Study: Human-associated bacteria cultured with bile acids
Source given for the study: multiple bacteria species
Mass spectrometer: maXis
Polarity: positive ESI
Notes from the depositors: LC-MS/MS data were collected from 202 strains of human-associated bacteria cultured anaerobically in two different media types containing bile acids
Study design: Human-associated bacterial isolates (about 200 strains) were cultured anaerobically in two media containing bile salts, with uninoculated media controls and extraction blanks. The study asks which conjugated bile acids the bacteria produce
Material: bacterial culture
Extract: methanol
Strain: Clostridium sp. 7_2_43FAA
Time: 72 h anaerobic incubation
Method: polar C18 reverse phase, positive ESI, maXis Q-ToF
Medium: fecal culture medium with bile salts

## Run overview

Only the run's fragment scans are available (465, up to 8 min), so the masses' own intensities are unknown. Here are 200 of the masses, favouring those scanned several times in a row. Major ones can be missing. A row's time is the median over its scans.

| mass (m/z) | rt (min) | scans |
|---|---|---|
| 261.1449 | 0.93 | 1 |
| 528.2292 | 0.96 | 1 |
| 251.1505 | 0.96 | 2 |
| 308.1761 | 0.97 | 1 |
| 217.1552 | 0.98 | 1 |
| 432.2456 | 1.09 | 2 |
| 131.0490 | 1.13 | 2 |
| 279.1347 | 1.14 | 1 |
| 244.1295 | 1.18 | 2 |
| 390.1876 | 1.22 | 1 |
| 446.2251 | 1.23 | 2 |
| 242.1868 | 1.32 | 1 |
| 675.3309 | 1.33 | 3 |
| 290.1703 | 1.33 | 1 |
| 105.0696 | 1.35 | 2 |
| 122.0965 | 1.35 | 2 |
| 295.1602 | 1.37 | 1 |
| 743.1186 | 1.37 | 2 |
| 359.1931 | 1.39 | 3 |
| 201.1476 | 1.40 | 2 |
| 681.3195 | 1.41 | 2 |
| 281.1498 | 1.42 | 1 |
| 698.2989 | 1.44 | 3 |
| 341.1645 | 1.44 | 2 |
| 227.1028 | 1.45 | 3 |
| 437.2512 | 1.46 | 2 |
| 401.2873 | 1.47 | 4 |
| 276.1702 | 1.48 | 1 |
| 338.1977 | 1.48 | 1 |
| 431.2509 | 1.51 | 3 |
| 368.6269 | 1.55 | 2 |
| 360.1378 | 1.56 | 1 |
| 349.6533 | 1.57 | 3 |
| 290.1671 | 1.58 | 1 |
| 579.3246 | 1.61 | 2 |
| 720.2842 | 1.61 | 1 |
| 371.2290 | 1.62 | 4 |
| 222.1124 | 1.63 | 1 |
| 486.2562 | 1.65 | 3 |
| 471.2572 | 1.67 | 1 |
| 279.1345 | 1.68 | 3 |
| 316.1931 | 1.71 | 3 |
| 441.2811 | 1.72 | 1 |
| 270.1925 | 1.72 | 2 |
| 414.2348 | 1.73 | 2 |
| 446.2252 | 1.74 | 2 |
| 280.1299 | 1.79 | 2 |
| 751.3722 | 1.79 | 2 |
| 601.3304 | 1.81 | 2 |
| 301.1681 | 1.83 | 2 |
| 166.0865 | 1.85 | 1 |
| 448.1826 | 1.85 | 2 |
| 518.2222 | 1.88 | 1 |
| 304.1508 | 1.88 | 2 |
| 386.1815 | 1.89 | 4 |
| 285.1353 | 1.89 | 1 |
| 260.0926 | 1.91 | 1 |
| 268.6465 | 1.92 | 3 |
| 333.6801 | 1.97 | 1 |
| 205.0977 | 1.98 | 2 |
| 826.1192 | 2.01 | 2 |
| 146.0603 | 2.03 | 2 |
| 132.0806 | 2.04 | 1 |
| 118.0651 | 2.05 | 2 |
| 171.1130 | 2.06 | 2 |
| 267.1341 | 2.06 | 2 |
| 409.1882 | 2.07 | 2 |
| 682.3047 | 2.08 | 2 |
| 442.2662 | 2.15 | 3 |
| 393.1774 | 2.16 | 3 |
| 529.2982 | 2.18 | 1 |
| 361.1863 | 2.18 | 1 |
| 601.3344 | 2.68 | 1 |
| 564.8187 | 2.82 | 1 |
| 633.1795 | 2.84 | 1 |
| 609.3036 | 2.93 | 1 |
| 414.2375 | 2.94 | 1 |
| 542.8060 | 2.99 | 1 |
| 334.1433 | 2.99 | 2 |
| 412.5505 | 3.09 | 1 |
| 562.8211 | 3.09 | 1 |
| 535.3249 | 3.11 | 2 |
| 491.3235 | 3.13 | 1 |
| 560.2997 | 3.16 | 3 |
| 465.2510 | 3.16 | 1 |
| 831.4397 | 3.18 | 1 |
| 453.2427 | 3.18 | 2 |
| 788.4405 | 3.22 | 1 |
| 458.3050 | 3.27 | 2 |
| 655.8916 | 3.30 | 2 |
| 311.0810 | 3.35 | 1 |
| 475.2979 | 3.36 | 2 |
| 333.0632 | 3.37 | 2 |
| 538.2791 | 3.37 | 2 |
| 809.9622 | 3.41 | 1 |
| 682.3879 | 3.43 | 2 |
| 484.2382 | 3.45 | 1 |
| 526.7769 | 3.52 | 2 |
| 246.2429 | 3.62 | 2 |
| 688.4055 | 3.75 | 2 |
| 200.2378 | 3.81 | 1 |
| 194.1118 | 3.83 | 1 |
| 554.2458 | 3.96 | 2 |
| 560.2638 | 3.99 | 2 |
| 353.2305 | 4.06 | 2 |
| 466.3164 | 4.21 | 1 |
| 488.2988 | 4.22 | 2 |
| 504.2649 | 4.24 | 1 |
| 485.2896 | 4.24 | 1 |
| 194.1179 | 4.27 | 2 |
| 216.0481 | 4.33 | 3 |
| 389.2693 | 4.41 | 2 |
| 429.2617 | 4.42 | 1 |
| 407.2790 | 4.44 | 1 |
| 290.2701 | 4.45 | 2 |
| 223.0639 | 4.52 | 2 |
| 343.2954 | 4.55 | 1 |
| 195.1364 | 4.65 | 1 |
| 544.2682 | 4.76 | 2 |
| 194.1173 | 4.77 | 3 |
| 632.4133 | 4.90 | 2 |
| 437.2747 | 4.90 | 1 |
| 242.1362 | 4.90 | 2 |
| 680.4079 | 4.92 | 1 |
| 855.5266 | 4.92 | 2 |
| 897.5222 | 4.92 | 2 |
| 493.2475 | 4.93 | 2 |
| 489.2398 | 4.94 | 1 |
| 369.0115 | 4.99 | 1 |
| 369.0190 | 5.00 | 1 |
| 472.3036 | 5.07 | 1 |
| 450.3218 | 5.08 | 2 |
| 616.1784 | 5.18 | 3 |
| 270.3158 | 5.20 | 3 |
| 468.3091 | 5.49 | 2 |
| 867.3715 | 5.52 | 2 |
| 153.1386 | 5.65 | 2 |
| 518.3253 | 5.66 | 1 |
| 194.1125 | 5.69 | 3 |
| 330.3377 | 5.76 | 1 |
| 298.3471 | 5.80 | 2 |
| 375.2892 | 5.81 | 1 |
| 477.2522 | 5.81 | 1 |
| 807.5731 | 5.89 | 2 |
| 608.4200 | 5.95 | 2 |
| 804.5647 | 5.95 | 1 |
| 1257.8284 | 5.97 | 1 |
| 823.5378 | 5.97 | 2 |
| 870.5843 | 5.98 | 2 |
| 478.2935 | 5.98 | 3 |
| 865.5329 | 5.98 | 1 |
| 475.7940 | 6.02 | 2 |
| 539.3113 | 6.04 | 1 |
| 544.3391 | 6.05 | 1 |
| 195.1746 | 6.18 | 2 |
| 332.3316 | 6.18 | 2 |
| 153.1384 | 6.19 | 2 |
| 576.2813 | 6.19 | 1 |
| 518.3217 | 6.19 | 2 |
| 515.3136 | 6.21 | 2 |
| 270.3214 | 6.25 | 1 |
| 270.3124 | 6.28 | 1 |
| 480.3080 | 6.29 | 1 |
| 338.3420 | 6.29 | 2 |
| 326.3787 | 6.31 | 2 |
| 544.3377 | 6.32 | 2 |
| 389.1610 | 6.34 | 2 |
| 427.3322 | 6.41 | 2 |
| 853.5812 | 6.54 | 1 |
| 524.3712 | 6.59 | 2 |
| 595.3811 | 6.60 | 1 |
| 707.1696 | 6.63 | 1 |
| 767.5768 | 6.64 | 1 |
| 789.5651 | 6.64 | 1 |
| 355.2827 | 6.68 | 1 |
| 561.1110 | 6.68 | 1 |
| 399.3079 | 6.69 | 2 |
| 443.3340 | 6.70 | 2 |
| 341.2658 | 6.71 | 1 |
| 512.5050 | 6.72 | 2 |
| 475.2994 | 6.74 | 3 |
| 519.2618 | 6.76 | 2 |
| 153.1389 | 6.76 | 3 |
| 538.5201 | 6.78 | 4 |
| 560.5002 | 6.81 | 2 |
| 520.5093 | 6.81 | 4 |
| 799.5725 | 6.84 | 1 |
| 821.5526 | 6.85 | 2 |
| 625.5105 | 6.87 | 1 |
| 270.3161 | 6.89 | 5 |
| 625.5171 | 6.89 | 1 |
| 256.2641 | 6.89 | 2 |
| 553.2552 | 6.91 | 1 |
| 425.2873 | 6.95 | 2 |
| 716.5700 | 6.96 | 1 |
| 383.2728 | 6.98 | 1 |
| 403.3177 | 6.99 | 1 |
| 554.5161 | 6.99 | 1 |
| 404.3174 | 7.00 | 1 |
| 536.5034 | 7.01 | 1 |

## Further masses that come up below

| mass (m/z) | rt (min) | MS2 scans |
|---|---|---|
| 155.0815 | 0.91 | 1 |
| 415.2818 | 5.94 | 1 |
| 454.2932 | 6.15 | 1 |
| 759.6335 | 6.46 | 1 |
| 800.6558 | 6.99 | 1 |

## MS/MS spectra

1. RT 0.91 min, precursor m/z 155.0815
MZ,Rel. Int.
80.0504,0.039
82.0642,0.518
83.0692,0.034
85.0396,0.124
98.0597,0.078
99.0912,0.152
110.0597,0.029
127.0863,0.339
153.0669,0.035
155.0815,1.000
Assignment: [M+H]+ of C7H10N2O2; probably Cyclo-prolylglycine, O=C1NCC(=O)N2CCCC12 or a near isomer. Likely class: Carboxylic acids and derivatives.
Annotated peaks:
  m/z 155.0815 precursor
  m/z 127.0863 C6H11N2O+ (loss of CO)
  m/z 110.0597 C6H8NO+ (loss of CH3NO)
  m/z 99.0912 C5H11N2+ (loss of C2O2)
  m/z 98.0597 C5H8NO+ (loss of C2H3NO)
  m/z 85.0396 C3H5N2O+ (loss of C4H6O)
  m/z 82.0642 C5H8N+ (loss of C2H3NO2)

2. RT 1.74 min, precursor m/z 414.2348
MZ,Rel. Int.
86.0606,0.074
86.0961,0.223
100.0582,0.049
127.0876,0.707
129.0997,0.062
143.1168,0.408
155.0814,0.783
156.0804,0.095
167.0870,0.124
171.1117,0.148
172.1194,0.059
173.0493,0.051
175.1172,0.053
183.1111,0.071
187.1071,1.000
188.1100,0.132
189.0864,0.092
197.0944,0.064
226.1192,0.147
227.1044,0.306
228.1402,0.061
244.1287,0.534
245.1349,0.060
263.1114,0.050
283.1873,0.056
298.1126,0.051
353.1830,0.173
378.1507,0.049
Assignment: Tentatively CC(N)C(=O)NC(C(=O)NCC(=O)N1CCCC1C(=O)NC(C)C(=O)O)C(C)C or a related isomer (C18H31N5O6, [M+H]+). Likely class: Polypeptides.
Annotated peaks:
  m/z 298.1126 C11H16N5O5+ (loss of C7H16O)
  m/z 283.1873 C11H27N2O6+ (loss of C7H5N3)
  m/z 244.1287 C10H18N3O4+ (loss of C8H14N2O2)
  m/z 227.1044 C13H13N3O+•
  m/z 189.0864 C7H13N2O4+
  m/z 187.1071 C8H15N2O3+
  m/z 172.1194 C6H14N5O+
  m/z 171.1117 C8H15N2O2+
  m/z 156.0804 C11H10N+
  m/z 155.0814 C7H11N2O2+
  m/z 143.1168 C7H15N2O+
  m/z 86.0961 C5H12N+
  m/z 86.0606 C4H8NO+

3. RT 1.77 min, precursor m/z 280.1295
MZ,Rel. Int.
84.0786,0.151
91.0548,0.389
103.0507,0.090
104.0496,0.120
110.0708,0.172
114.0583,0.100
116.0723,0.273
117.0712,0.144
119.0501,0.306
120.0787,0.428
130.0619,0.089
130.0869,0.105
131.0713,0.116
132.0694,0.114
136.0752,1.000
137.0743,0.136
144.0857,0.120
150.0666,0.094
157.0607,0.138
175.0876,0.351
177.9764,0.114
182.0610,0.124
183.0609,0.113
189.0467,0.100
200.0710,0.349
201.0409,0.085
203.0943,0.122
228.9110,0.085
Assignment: Tentatively asparaginyl-phenylalanine, NC(=O)CC(N)C(=O)NC(Cc1ccccc1)C(=O)O or a related isomer (C13H17N3O4, [M+H]+). A better scan would help confirm this.
Annotated peaks:
  m/z 203.0943 C12H13NO2+•
  m/z 200.0710 C12H10NO2+
  m/z 157.0607 C6H9N2O3+ (loss of C7H9NO)
  m/z 150.0666 C7H8N3O+ (loss of C6H10O3)
  m/z 136.0752 C8H10NO+ (loss of C5H8N2O3)
  m/z 130.0869 C6H12NO2+ (loss of C7H6N2O2)
  m/z 110.0708 C5H8N3+ (loss of C8H10O4)
  m/z 104.0496 C7H6N+ (loss of C6H12N2O4)
  m/z 103.0507 C3H7N2O2+ (loss of C10H11NO2)
  m/z 91.0548 C7H7+ (loss of C6H11N3O4)
Possible structures for C13H17N3O4 [M+H]+ (probability):
  asparaginyl-phenylalanine, NC(=O)CC(N)C(=O)NC(Cc1ccccc1)C(=O)O 25%
  NC(=O)C(Cc1ccccc1)NC(=O)C(N)CC(=O)O 8%
  Phe-Asn, NC(=O)CC(NC(=O)C(N)Cc1ccccc1)C(=O)O 3%
  none of these 64%

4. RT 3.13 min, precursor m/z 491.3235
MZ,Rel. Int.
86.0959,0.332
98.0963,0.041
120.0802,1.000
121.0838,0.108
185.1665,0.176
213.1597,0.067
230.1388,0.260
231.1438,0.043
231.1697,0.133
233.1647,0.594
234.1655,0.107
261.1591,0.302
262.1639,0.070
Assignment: Tentatively CCC(C)C(NC(=O)C(NC(=O)C(CC(C)C)NC(=O)C(N)Cc1ccccc1)C(C)C)C(=O)O or a related isomer (C26H42N4O5, [M+H]+). Likely class: Polypeptides.
Annotated peaks:
  m/z 261.1591 C15H21N2O2+
  m/z 233.1647 C14H21N2O+
  m/z 231.1697 C11H23N2O3+
  m/z 230.1388 C11H20NO4+
  m/z 213.1597 C11H21N2O2+
  m/z 120.0802 C8H10N+
  m/z 98.0963 C6H12N+
  m/z 86.0959 C5H12N+
Possible structures for C26H42N4O5 [M+H]+ (probability):
  CCC(C)C(NC(=O)C(NC(=O)C(CC(C)C)NC(=O)C(N)Cc1ccccc1)C(C)C)C(=O)O 13%
  none of these 87%

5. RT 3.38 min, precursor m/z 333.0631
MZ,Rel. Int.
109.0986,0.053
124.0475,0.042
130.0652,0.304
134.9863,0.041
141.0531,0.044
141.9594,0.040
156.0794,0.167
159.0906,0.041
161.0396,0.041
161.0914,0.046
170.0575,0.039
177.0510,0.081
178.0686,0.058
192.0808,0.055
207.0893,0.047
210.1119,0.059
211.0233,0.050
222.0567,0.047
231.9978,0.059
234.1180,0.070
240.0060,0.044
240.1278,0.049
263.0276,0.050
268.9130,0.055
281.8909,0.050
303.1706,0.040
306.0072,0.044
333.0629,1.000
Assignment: [M+Na]+ of C12H14N4O4S; probably Sulfadimethoxine, COc1cc(NS(=O)(=O)c2ccc(N)cc2)nc(OC)n1 or a near isomer. Another ion of the same compound would help confirm this.
Annotated peaks:
  m/z 333.0629 precursor
  m/z 240.0060 C8H6N3O4S+ (loss of C4H8NNa)
  m/z 210.1119 C9H14N4O2+•
  m/z 207.0893 C11H13NO3+•
  m/z 178.0686 C10H12NS+ (loss of C2H2N3NaO4)
  m/z 177.0510 C8H10NaO3+ (loss of C4H4N4OS)
  m/z 170.0575 C9H9NNaO+ (loss of C3H5N3O3S)
  m/z 161.0396 C8H10NaS+ (loss of C4H4N4O4)
  m/z 159.0906 C10H11N2+ (loss of C2H3N2NaO4S)
  m/z 141.9594 C4NO3S+ (loss of C8H14N3NaO)
  m/z 141.0531 C5H7N3O2+•
  m/z 130.0652 C9H8N+
  m/z 124.0475 C3H7N3NaO+

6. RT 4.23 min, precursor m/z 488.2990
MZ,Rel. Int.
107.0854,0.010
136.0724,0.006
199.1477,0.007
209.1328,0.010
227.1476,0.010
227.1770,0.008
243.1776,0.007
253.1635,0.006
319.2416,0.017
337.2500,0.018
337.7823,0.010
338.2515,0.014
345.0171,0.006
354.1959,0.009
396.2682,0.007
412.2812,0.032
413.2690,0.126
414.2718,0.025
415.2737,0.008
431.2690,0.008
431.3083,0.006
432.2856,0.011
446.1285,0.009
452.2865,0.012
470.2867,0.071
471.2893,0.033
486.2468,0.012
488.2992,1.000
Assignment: [M+Na]+ of C26H43NO6: glycocholic acid, CC(CCC(=O)NCC(=O)O)C1CCC2C3C(O)CC4CC(O)CCC4(C)C3CC(O)C12C, or an isomer much like it. Likely class: Steroids and steroid derivatives.
Annotated peaks:
  m/z 488.2992 precursor
  m/z 470.2867 C26H41NNaO5+ (loss of H2O)
  m/z 413.2690 C26H37O4+
  m/z 412.2812 C24H39NNaO3+ (loss of C2H4O3)
  m/z 338.2515 C16H36NO6+ (loss of C10H7Na)
  m/z 319.2416 C24H31+
  m/z 253.1635 C11H25O6+
  m/z 209.1328 C16H17+
  m/z 199.1477 C15H19+
  m/z 136.0724 C6H11NNaO+
  m/z 107.0854 C8H11+
Possible structures for C26H43NO6 [M+Na]+ (probability):
  glycocholic acid, CC(CCC(=O)NCC(=O)O)C1CCC2C3C(O)CC4CC(O)CCC4(C)C3CC(O)C12C 20%
  CC(CCC(=O)NCC(=O)O)C1CCC2C3(O)CCC4CC(O)CCC4(C)C3CC(O)C12C 8%
  CC(CCC(=O)NCC(=O)O)C1CCC2C3CC(O)C4CC(O)CCC4(C)C3CC(O)C12C 4%
  glycohyocholic acid, CC(CCC(=O)NCC(=O)O)C1CCC2C3C(O)C(O)C4CC(O)CCC4(C)C3CCC12C 4%
  none of these 64%

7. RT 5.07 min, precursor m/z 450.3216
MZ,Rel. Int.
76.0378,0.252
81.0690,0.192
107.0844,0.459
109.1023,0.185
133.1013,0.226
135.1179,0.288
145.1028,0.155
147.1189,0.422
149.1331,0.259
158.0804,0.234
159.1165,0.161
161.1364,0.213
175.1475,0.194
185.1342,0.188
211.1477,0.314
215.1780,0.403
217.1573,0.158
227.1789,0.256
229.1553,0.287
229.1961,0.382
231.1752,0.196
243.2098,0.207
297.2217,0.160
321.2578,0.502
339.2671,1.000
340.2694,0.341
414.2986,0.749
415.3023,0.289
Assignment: Formula C26H43NO5, ion [M+H]+. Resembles glycodeoxycholic acid (CC(CCC(=O)NCC(=O)O)C1CCC2C3CCC4CC(O)CCC4(C)C3CC(O)C12C) but not peak for peak; possibly an isomer. Alternative with the same formula: Glycoursodeoxycholic acid (CC(CCC(=O)NCC(=O)O)C1CCC2C3C(O)CC4CC(O)CCC4(C)C3CCC12C).
Annotated peaks:
  m/z 414.2986 C26H40NO3+ (loss of 2 H2O)
  m/z 339.2671 C24H35O+
  m/z 321.2578 C24H33+
  m/z 243.2098 C18H27+
  m/z 231.1752 C16H23O+
  m/z 227.1789 C17H23+
  m/z 217.1573 C15H21O+
  m/z 215.1780 C16H23+
  m/z 211.1477 C16H19+
  m/z 175.1475 C13H19+
  m/z 159.1165 C12H15+
  m/z 158.0804 C7H12NO3+
  m/z 149.1331 C11H17+
  m/z 133.1013 C10H13+
  m/z 107.0844 C8H11+

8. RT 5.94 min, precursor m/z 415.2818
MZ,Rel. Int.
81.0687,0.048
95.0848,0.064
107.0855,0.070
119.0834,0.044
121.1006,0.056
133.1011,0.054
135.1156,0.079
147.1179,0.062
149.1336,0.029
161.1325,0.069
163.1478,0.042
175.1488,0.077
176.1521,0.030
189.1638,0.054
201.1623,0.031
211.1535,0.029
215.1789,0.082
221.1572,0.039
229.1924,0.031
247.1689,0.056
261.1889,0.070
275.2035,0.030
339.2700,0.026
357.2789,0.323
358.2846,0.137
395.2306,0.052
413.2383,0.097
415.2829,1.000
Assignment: [M+Na]+ of C24H40O4: ChenoDeoxyCholic acid, CC(CCC(=O)O)C1CCC2C3C(O)CC4CC(O)CCC4(C)C3CCC12C, or an isomer much like it. Likely class: Steroids and steroid derivatives.
Annotated peaks:
  m/z 415.2829 precursor
  m/z 357.2789 C24H37O2+
  m/z 247.1689 C16H23O2+ (loss of C8H17NaO2)
  m/z 215.1789 C16H23+
  m/z 201.1623 C15H21+
  m/z 189.1638 C14H21+
  m/z 175.1488 C13H19+
  m/z 163.1478 C12H19+
  m/z 161.1325 C12H17+
  m/z 135.1156 C10H15+
  m/z 133.1011 C10H13+
  m/z 121.1006 C9H13+
  m/z 107.0855 C8H11+
  m/z 95.0848 C7H11+
  m/z 81.0687 C6H9+

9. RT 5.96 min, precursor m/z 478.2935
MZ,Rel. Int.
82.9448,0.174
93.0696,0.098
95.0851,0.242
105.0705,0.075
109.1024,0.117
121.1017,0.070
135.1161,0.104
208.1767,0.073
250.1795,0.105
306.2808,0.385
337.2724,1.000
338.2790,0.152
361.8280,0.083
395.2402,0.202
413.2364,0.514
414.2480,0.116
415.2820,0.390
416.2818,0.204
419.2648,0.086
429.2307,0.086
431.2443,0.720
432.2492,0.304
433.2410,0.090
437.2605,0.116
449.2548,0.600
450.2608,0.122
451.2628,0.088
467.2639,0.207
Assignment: lysophosphatidylethanolamine; LPE 18:2; C23H44NO7P; [M+H]+. The chain is known only by its carbons and double bonds.
Annotated peaks:
  m/z 431.2443 C21H38NO6P+•
  m/z 337.2724 C21H37O3+ (loss of C2H8NO4P)
  m/z 250.1795 C15H24NO2+
  m/z 135.1161 C10H15+
  m/z 121.1017 C9H13+
  m/z 105.0705 C8H9+
  m/z 95.0851 C7H11+
  m/z 93.0696 C7H9+

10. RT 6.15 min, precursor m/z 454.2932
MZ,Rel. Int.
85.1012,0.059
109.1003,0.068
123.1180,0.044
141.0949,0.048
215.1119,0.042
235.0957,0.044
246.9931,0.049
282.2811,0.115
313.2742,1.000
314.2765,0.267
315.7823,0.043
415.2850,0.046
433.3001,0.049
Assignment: Fragments are those of a lysophosphatidylethanolamine. Mass fits LPE 16:0, C21H44NO7P, as [M+H]+.
Annotated peaks:
  m/z 313.2742 C19H37O3+ (loss of C2H8NO4P)
  m/z 235.0957 C13H15O4+
  m/z 109.1003 C8H13+
  m/z 85.1012 C6H13+

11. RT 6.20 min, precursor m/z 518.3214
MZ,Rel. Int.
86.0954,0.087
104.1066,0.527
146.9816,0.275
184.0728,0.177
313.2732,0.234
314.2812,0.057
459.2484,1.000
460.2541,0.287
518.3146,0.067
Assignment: C24H50NO7P, [M+Na]+: LPC 16:0 or an isomer (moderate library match). Belongs to lysophosphatidylcholine.
Annotated peaks:
  m/z 518.3146 precursor
  m/z 459.2484 C21H41NaO7P+ (loss of C3H9N)
  m/z 313.2732 C19H37O3+
  m/z 146.9816 C2H5NaO4P+
  m/z 104.1066 C5H14NO+
  m/z 86.0954 C5H12N+

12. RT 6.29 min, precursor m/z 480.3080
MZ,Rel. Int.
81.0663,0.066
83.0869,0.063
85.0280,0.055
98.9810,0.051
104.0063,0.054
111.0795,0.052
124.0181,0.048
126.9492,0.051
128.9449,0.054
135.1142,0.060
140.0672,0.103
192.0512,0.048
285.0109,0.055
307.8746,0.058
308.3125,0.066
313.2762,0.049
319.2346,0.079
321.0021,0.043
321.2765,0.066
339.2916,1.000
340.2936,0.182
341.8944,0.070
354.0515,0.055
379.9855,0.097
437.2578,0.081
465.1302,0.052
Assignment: Level 3: LPE 18:1 | C23H46NO7P | [M+H]+. Double-bond position and branching are not determined.
Annotated peaks:
  m/z 321.2765 C21H37O2+
  m/z 111.0795 C7H11O+
  m/z 85.0280 C4H5O2+

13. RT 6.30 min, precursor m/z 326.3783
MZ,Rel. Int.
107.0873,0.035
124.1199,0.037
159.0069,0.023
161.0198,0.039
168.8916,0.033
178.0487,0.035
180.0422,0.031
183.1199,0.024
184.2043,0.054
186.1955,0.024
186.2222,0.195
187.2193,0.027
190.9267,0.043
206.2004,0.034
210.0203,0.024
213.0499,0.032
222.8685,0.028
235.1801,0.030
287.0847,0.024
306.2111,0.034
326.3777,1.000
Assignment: [M]+ of C22H48N; probably Didecyl-dimethylammonium, CCCCCCCCCC[N+](C)(C)CCCCCCCCCC or a near isomer.

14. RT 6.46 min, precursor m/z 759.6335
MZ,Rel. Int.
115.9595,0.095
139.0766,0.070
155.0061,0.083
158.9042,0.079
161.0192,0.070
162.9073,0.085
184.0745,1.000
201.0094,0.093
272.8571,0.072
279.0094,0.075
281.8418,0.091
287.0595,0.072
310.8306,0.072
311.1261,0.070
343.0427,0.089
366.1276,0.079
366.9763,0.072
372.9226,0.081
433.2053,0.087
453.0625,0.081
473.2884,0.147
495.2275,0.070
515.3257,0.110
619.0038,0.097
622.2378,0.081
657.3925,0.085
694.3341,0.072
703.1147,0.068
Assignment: sphingomyelin; SM 38:1;O2; C43H87N2O6P; [M+H]+.

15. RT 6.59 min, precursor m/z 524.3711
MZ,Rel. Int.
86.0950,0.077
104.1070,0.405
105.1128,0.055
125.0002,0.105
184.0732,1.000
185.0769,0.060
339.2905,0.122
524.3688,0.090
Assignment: [M+H]+ of LPC 18:0, C26H54NO7P (rule-based lipid annotation).
Annotated peaks:
  m/z 524.3688 precursor
  m/z 184.0732 C5H15NO4P+
  m/z 125.0002 C2H6O4P+
  m/z 104.1070 C5H14NO+

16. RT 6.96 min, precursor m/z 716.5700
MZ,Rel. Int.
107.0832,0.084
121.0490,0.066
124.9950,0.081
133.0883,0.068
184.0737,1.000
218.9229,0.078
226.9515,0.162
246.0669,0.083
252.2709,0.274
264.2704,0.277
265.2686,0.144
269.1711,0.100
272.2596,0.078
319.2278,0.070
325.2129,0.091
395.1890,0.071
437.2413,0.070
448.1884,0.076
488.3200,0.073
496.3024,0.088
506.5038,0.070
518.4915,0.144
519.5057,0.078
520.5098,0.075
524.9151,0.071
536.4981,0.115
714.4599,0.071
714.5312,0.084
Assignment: Tentatively the lipid SM 34:3;O2 (C39H75N2O6P, [M+NH4]+).
Annotated peaks:
  m/z 520.5098 C34H66NO2+ (loss of C5H13N2O4P)
  m/z 518.4915 C34H64NO2+ (loss of C5H15N2O4P)
  m/z 506.5038 C32H64N3O+
  m/z 184.0737 C5H15NO4P+

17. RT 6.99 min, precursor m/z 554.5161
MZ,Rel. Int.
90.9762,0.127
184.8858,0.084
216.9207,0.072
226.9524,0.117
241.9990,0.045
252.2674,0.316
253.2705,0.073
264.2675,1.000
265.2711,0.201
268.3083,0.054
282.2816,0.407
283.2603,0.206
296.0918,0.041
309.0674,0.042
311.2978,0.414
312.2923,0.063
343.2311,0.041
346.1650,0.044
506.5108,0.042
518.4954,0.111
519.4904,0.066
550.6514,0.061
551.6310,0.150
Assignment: Likely the lipid Cer 34:1;O3 (C34H67NO4, [M+H]+).

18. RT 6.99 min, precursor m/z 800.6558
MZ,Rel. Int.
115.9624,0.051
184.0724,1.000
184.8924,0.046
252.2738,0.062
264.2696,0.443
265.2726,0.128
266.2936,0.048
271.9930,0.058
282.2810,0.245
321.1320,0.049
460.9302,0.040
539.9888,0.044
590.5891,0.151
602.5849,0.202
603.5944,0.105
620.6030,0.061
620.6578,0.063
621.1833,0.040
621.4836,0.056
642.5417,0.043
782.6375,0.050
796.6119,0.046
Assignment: [M+H]+ of PC O-38:2, C46H90NO7P (rule-based lipid annotation). Only the total of carbons and double bonds is known.
Annotated peaks:
  m/z 782.6375 C46H89NO6P+ (loss of H2O)
  m/z 621.4836 C34H70O7P+ (loss of C12H21N)
  m/z 602.5849 C40H76NO2+ (loss of C6H15O5P)
  m/z 264.2696 C18H34N+
  m/z 184.0724 C5H15NO4P+

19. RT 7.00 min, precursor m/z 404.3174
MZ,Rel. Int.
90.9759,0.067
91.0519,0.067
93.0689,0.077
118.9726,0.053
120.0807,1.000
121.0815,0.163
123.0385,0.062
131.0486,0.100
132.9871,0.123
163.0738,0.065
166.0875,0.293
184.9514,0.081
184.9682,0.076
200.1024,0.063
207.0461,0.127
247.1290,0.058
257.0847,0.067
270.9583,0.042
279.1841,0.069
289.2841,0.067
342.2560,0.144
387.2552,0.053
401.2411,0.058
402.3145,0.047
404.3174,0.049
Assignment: [M+H]+ of C25H41NO3; probably Phe-C16:0, CCCCCCCCCCCCCCCC(=O)NC(Cc1ccccc1)C(=O)O or a near isomer. Likely class: Carboxylic acids and derivatives.
Annotated peaks:
  m/z 404.3174 precursor
  m/z 342.2560 C23H34O2+•
  m/z 131.0486 C9H7O+
  m/z 120.0807 C8H10N+
  m/z 93.0689 C7H9+
Possible structures for C25H41NO3 [M+H]+ (probability):
  Phe-C16:0, CCCCCCCCCCCCCCCC(=O)NC(Cc1ccccc1)C(=O)O 47%
  none of these 53%

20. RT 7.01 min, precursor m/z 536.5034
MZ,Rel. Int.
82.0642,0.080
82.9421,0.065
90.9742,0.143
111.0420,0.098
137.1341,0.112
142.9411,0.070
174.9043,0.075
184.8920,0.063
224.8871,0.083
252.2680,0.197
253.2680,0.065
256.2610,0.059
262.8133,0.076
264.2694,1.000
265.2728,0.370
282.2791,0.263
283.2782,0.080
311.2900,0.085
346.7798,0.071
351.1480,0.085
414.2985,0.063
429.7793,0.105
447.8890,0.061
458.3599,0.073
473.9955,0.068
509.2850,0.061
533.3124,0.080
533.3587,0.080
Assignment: Appears at about the same time as scan 17, and the two masses fit one molecule, C34H67NO4, as [M+H]+ there and [M+H-H2O]+ here. Going by this scan only: Lipid: Cer 18:1;O2/16:1 (C34H65NO3, [M+H]+).
Annotated peaks:
  m/z 282.2791 C18H36NO+
  m/z 264.2694 C18H34N+
  m/z 252.2680 C17H34N+
  m/z 82.0642 C5H8N+

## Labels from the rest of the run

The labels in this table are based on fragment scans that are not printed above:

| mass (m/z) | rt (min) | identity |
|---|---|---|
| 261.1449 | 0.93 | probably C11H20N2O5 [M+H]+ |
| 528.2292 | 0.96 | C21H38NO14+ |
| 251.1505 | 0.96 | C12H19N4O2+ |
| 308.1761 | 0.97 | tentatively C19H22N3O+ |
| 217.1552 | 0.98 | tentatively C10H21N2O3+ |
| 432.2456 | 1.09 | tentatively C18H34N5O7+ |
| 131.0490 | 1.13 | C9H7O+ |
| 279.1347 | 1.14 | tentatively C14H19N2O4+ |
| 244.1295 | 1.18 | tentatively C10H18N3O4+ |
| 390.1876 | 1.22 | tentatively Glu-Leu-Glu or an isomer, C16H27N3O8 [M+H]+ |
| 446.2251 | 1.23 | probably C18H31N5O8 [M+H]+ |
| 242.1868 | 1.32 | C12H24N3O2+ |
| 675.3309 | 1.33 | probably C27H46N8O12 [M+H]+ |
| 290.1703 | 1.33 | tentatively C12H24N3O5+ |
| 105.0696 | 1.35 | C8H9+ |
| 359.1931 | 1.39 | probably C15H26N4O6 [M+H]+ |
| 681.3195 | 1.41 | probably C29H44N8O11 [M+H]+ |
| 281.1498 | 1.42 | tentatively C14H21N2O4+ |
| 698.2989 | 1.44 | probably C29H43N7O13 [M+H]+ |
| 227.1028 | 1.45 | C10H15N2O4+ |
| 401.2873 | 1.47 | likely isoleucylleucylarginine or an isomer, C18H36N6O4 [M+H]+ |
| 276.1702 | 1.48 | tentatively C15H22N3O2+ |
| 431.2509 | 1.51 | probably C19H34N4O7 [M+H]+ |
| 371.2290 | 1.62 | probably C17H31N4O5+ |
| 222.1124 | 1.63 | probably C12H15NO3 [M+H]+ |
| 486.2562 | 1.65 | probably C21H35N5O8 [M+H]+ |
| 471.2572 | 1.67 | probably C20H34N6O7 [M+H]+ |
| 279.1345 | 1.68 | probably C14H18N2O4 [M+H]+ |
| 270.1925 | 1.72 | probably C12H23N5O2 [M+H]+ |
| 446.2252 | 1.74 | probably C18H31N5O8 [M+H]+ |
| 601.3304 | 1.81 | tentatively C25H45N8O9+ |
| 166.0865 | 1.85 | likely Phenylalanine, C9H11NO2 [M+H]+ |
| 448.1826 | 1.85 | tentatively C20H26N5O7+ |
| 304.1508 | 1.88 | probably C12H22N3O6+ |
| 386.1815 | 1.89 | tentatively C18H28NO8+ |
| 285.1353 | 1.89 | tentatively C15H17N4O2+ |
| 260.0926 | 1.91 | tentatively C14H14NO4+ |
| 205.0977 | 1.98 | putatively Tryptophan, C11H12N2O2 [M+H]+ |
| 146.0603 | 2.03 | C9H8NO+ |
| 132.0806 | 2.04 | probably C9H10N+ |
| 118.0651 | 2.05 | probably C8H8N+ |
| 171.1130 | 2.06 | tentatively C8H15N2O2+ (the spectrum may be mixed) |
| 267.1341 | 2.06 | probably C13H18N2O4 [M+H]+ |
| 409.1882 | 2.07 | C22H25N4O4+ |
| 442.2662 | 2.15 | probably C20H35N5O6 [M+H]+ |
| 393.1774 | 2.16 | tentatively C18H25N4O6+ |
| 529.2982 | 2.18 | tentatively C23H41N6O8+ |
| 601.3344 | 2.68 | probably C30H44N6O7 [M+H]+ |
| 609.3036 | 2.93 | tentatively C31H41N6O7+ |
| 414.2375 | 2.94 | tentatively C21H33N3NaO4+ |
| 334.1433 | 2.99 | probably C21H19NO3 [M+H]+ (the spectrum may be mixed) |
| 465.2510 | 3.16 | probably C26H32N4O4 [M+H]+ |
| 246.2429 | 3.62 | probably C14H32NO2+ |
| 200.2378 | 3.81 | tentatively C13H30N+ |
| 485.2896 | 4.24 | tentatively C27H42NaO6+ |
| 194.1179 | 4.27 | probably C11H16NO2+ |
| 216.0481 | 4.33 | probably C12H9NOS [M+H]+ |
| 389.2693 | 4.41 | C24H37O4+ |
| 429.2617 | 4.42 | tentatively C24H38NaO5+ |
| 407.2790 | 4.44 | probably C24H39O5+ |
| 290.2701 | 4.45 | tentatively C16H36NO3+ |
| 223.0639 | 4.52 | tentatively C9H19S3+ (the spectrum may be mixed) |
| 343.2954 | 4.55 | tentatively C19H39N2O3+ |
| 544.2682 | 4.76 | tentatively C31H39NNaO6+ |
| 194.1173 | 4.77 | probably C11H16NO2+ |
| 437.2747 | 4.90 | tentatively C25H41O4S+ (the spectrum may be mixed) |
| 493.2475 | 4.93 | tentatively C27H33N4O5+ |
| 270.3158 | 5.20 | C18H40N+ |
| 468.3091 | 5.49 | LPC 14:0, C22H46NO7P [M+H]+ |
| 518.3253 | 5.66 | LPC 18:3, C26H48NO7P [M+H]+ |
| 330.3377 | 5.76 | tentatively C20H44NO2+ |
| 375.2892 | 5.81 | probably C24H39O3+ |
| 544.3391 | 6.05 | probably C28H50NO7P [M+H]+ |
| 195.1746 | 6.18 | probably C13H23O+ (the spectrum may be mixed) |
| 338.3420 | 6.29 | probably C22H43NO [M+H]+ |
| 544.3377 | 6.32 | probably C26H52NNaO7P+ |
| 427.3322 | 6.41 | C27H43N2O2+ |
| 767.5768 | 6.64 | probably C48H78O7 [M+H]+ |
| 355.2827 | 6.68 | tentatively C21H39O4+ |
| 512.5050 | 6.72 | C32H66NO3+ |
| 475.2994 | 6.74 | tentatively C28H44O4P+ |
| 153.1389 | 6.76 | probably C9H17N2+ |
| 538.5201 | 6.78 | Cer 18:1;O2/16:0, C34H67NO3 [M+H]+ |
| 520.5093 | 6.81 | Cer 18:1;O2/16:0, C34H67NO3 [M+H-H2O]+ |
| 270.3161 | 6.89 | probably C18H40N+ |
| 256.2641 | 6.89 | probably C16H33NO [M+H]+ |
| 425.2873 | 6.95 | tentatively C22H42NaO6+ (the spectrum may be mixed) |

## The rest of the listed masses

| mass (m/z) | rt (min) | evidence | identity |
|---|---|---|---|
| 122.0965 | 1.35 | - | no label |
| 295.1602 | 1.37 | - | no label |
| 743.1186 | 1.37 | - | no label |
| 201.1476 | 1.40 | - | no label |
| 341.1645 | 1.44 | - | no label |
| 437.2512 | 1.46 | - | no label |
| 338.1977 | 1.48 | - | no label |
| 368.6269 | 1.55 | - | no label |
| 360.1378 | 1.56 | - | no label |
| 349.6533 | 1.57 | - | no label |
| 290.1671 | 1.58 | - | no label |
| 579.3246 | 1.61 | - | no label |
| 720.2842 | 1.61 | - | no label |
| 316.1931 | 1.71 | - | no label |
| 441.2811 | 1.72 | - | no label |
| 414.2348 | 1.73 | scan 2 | tentatively CC(N)C(=O)NC(C(=O)NCC(=O)N1CCCC1C(=O)NC(C)C(=O)O)C(C)C or an isomer, C18H31N5O6 [M+H]+ |
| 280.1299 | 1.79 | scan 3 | tentatively asparaginyl-phenylalanine or an isomer, C13H17N3O4 [M+H]+ |
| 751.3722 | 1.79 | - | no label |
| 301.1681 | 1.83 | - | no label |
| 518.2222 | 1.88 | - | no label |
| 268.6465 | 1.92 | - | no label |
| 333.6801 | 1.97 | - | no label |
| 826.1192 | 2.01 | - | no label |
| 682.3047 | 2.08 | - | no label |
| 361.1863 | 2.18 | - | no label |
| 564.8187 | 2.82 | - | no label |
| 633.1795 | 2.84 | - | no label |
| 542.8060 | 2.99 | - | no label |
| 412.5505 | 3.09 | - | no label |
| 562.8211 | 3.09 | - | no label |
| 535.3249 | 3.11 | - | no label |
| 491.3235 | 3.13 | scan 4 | tentatively CCC(C)C(NC(=O)C(NC(=O)C(CC(C)C)NC(=O)C(N)Cc1ccccc1)C(C)C)C(=O)O or an isomer, C26H42N4O5 [M+H]+ |
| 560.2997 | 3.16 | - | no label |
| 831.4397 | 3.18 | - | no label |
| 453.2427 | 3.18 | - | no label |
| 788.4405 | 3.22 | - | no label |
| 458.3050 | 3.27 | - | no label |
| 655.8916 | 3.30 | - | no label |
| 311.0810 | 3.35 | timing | probably [M+H]+ of the molecule that gives 333.0632 (likely Sulfadimethoxine or an isomer), often an added standard |
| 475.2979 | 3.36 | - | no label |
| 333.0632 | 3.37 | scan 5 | likely Sulfadimethoxine or an isomer, C12H14N4O4S [M+Na]+, often an added standard |
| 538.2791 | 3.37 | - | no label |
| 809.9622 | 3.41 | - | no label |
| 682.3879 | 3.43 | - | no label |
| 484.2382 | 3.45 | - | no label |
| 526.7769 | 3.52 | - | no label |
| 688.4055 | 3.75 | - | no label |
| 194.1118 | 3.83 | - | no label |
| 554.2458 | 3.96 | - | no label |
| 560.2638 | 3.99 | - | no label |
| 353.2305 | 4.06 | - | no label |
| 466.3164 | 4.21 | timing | probably [M+H]+ of the molecule that gives 488.2988 (glycocholic acid or an isomer) |
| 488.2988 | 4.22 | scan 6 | glycocholic acid or an isomer, C26H43NO6 [M+Na]+ |
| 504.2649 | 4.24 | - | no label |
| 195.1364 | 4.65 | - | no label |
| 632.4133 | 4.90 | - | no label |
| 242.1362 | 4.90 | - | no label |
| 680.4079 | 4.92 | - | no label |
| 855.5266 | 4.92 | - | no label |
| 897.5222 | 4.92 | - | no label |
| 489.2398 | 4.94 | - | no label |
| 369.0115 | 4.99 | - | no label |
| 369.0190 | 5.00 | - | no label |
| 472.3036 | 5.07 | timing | probably [M+Na]+ of the molecule that gives 450.3218 (tentatively glycodeoxycholic acid or an isomer) |
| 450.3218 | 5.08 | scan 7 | tentatively glycodeoxycholic acid or an isomer, C26H43NO5 [M+H]+ |
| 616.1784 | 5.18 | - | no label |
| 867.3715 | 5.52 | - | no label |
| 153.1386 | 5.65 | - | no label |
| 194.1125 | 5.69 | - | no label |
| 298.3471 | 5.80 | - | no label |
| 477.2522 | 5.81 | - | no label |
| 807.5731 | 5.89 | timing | probably [2M+Na]+ of the molecule that gives 415.2818 (ChenoDeoxyCholic acid or an isomer) |
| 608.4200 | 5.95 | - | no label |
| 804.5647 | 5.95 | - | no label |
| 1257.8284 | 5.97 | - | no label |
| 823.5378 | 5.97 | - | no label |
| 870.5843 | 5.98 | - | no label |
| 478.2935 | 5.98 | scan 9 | LPE 18:2, C23H44NO7P [M+H]+ |
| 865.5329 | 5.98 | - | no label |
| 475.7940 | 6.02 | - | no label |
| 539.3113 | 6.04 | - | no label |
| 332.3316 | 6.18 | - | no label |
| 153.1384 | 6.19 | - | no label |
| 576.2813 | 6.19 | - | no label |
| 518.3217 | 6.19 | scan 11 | tentatively LPC 16:0 or an isomer, C24H50NO7P [M+Na]+ |
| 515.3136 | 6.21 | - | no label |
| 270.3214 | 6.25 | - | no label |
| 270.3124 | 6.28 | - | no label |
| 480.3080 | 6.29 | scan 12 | LPE 18:1, C23H46NO7P [M+H]+ |
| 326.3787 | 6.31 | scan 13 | likely Didecyl-dimethylammonium or an isomer, C22H48N [M]+, usually a lab contaminant |
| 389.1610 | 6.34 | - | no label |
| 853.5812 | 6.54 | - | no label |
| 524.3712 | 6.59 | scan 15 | LPC 18:0, C26H54NO7P [M+H]+ |
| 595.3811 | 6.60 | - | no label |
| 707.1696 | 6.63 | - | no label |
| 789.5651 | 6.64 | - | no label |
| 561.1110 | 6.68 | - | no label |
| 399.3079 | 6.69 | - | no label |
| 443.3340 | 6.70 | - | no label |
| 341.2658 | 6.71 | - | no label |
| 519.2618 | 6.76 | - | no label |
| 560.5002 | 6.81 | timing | probably [M+Na]+ of the molecule that gives 538.5201 (Cer 18:1;O2/16:0) |
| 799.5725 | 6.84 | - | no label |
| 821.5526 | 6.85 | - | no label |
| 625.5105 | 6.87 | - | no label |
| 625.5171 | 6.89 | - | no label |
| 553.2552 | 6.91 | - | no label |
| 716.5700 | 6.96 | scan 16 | tentatively SM 34:3;O2, C39H75N2O6P [M+NH4]+ |
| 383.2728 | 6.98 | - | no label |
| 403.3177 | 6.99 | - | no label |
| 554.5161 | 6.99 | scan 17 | likely Cer 34:1;O3, C34H67NO4 [M+H]+ |
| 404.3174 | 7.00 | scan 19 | likely Phe-C16:0 or an isomer, C25H41NO3 [M+H]+ |
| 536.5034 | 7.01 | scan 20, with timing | Cer 18:1;O2/16:1, C34H65NO3 [M+H]+, though it may just be [M+H-H2O]+ of the molecule that gives 554.5161 (likely Cer 34:1;O3) |
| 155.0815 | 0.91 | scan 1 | likely Cyclo-prolylglycine or an isomer, C7H10N2O2 [M+H]+ |
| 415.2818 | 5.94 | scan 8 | ChenoDeoxyCholic acid or an isomer, C24H40O4 [M+Na]+ |
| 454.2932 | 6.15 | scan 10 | LPE 16:0, C21H44NO7P [M+H]+ |
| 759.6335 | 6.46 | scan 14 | SM 38:1;O2, C43H87N2O6P [M+H]+ |
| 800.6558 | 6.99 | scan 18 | PC O-38:2, C46H90NO7P [M+H]+ |

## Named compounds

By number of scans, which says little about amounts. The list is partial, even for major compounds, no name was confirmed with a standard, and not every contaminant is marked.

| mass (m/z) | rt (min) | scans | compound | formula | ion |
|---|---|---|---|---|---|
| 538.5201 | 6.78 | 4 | Cer 18:1;O2/16:0 | C34H67NO3 | [M+H]+ |
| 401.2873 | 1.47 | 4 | likely isoleucylleucylarginine or an isomer | C18H36N6O4 | [M+H]+ |
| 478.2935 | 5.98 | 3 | LPE 18:2 | C23H44NO7P | [M+H]+ |
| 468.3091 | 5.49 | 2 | LPC 14:0 | C22H46NO7P | [M+H]+ |
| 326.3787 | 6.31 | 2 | likely Didecyl-dimethylammonium or an isomer, usually a lab contaminant | C22H48N | [M]+ |
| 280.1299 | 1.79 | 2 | tentatively asparaginyl-phenylalanine or an isomer | C13H17N3O4 | [M+H]+ |
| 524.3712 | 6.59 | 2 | LPC 18:0 | C26H54NO7P | [M+H]+ |
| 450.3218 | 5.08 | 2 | tentatively glycodeoxycholic acid or an isomer | C26H43NO5 | [M+H]+ |
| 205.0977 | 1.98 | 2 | putatively Tryptophan | C11H12N2O2 | [M+H]+ |
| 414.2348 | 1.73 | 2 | tentatively CC(N)C(=O)NC(C(=O)NCC(=O)N1CCCC1C(=O)NC(C)C(=O)O)C(C)C or an isomer | C18H31N5O6 | [M+H]+ |
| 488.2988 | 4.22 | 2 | glycocholic acid or an isomer | C26H43NO6 | [M+Na]+ |
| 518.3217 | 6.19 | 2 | tentatively LPC 16:0 or an isomer | C24H50NO7P | [M+Na]+ |
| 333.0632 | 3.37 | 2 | likely Sulfadimethoxine or an isomer, often an added standard | C12H14N4O4S | [M+Na]+ |
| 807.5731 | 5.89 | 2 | ChenoDeoxyCholic acid or an isomer | C24H40O4 | probably [2M+Na]+ |
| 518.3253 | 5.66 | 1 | LPC 18:3 | C26H48NO7P | [M+H]+ |
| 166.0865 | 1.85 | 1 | likely Phenylalanine | C9H11NO2 | [M+H]+ |
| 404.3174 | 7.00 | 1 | likely Phe-C16:0 or an isomer | C25H41NO3 | [M+H]+ |
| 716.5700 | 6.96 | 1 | tentatively SM 34:3;O2 | C39H75N2O6P | [M+NH4]+ |
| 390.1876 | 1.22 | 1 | tentatively Glu-Leu-Glu or an isomer | C16H27N3O8 | [M+H]+ |
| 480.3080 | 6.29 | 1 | LPE 18:1 | C23H46NO7P | [M+H]+ |
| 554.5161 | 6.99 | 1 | likely Cer 34:1;O3 | C34H67NO4 | [M+H]+ |
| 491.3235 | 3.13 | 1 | tentatively CCC(C)C(NC(=O)C(NC(=O)C(CC(C)C)NC(=O)C(N)Cc1ccccc1)C(C)C)C(=O)O or an isomer | C26H42N4O5 | [M+H]+ |
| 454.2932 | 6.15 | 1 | LPE 16:0 | C21H44NO7P | [M+H]+ |
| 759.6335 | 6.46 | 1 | SM 38:1;O2 | C43H87N2O6P | [M+H]+ |
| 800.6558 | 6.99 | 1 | PC O-38:2 | C46H90NO7P | [M+H]+ |
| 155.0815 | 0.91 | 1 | likely Cyclo-prolylglycine or an isomer | C7H10N2O2 | [M+H]+ |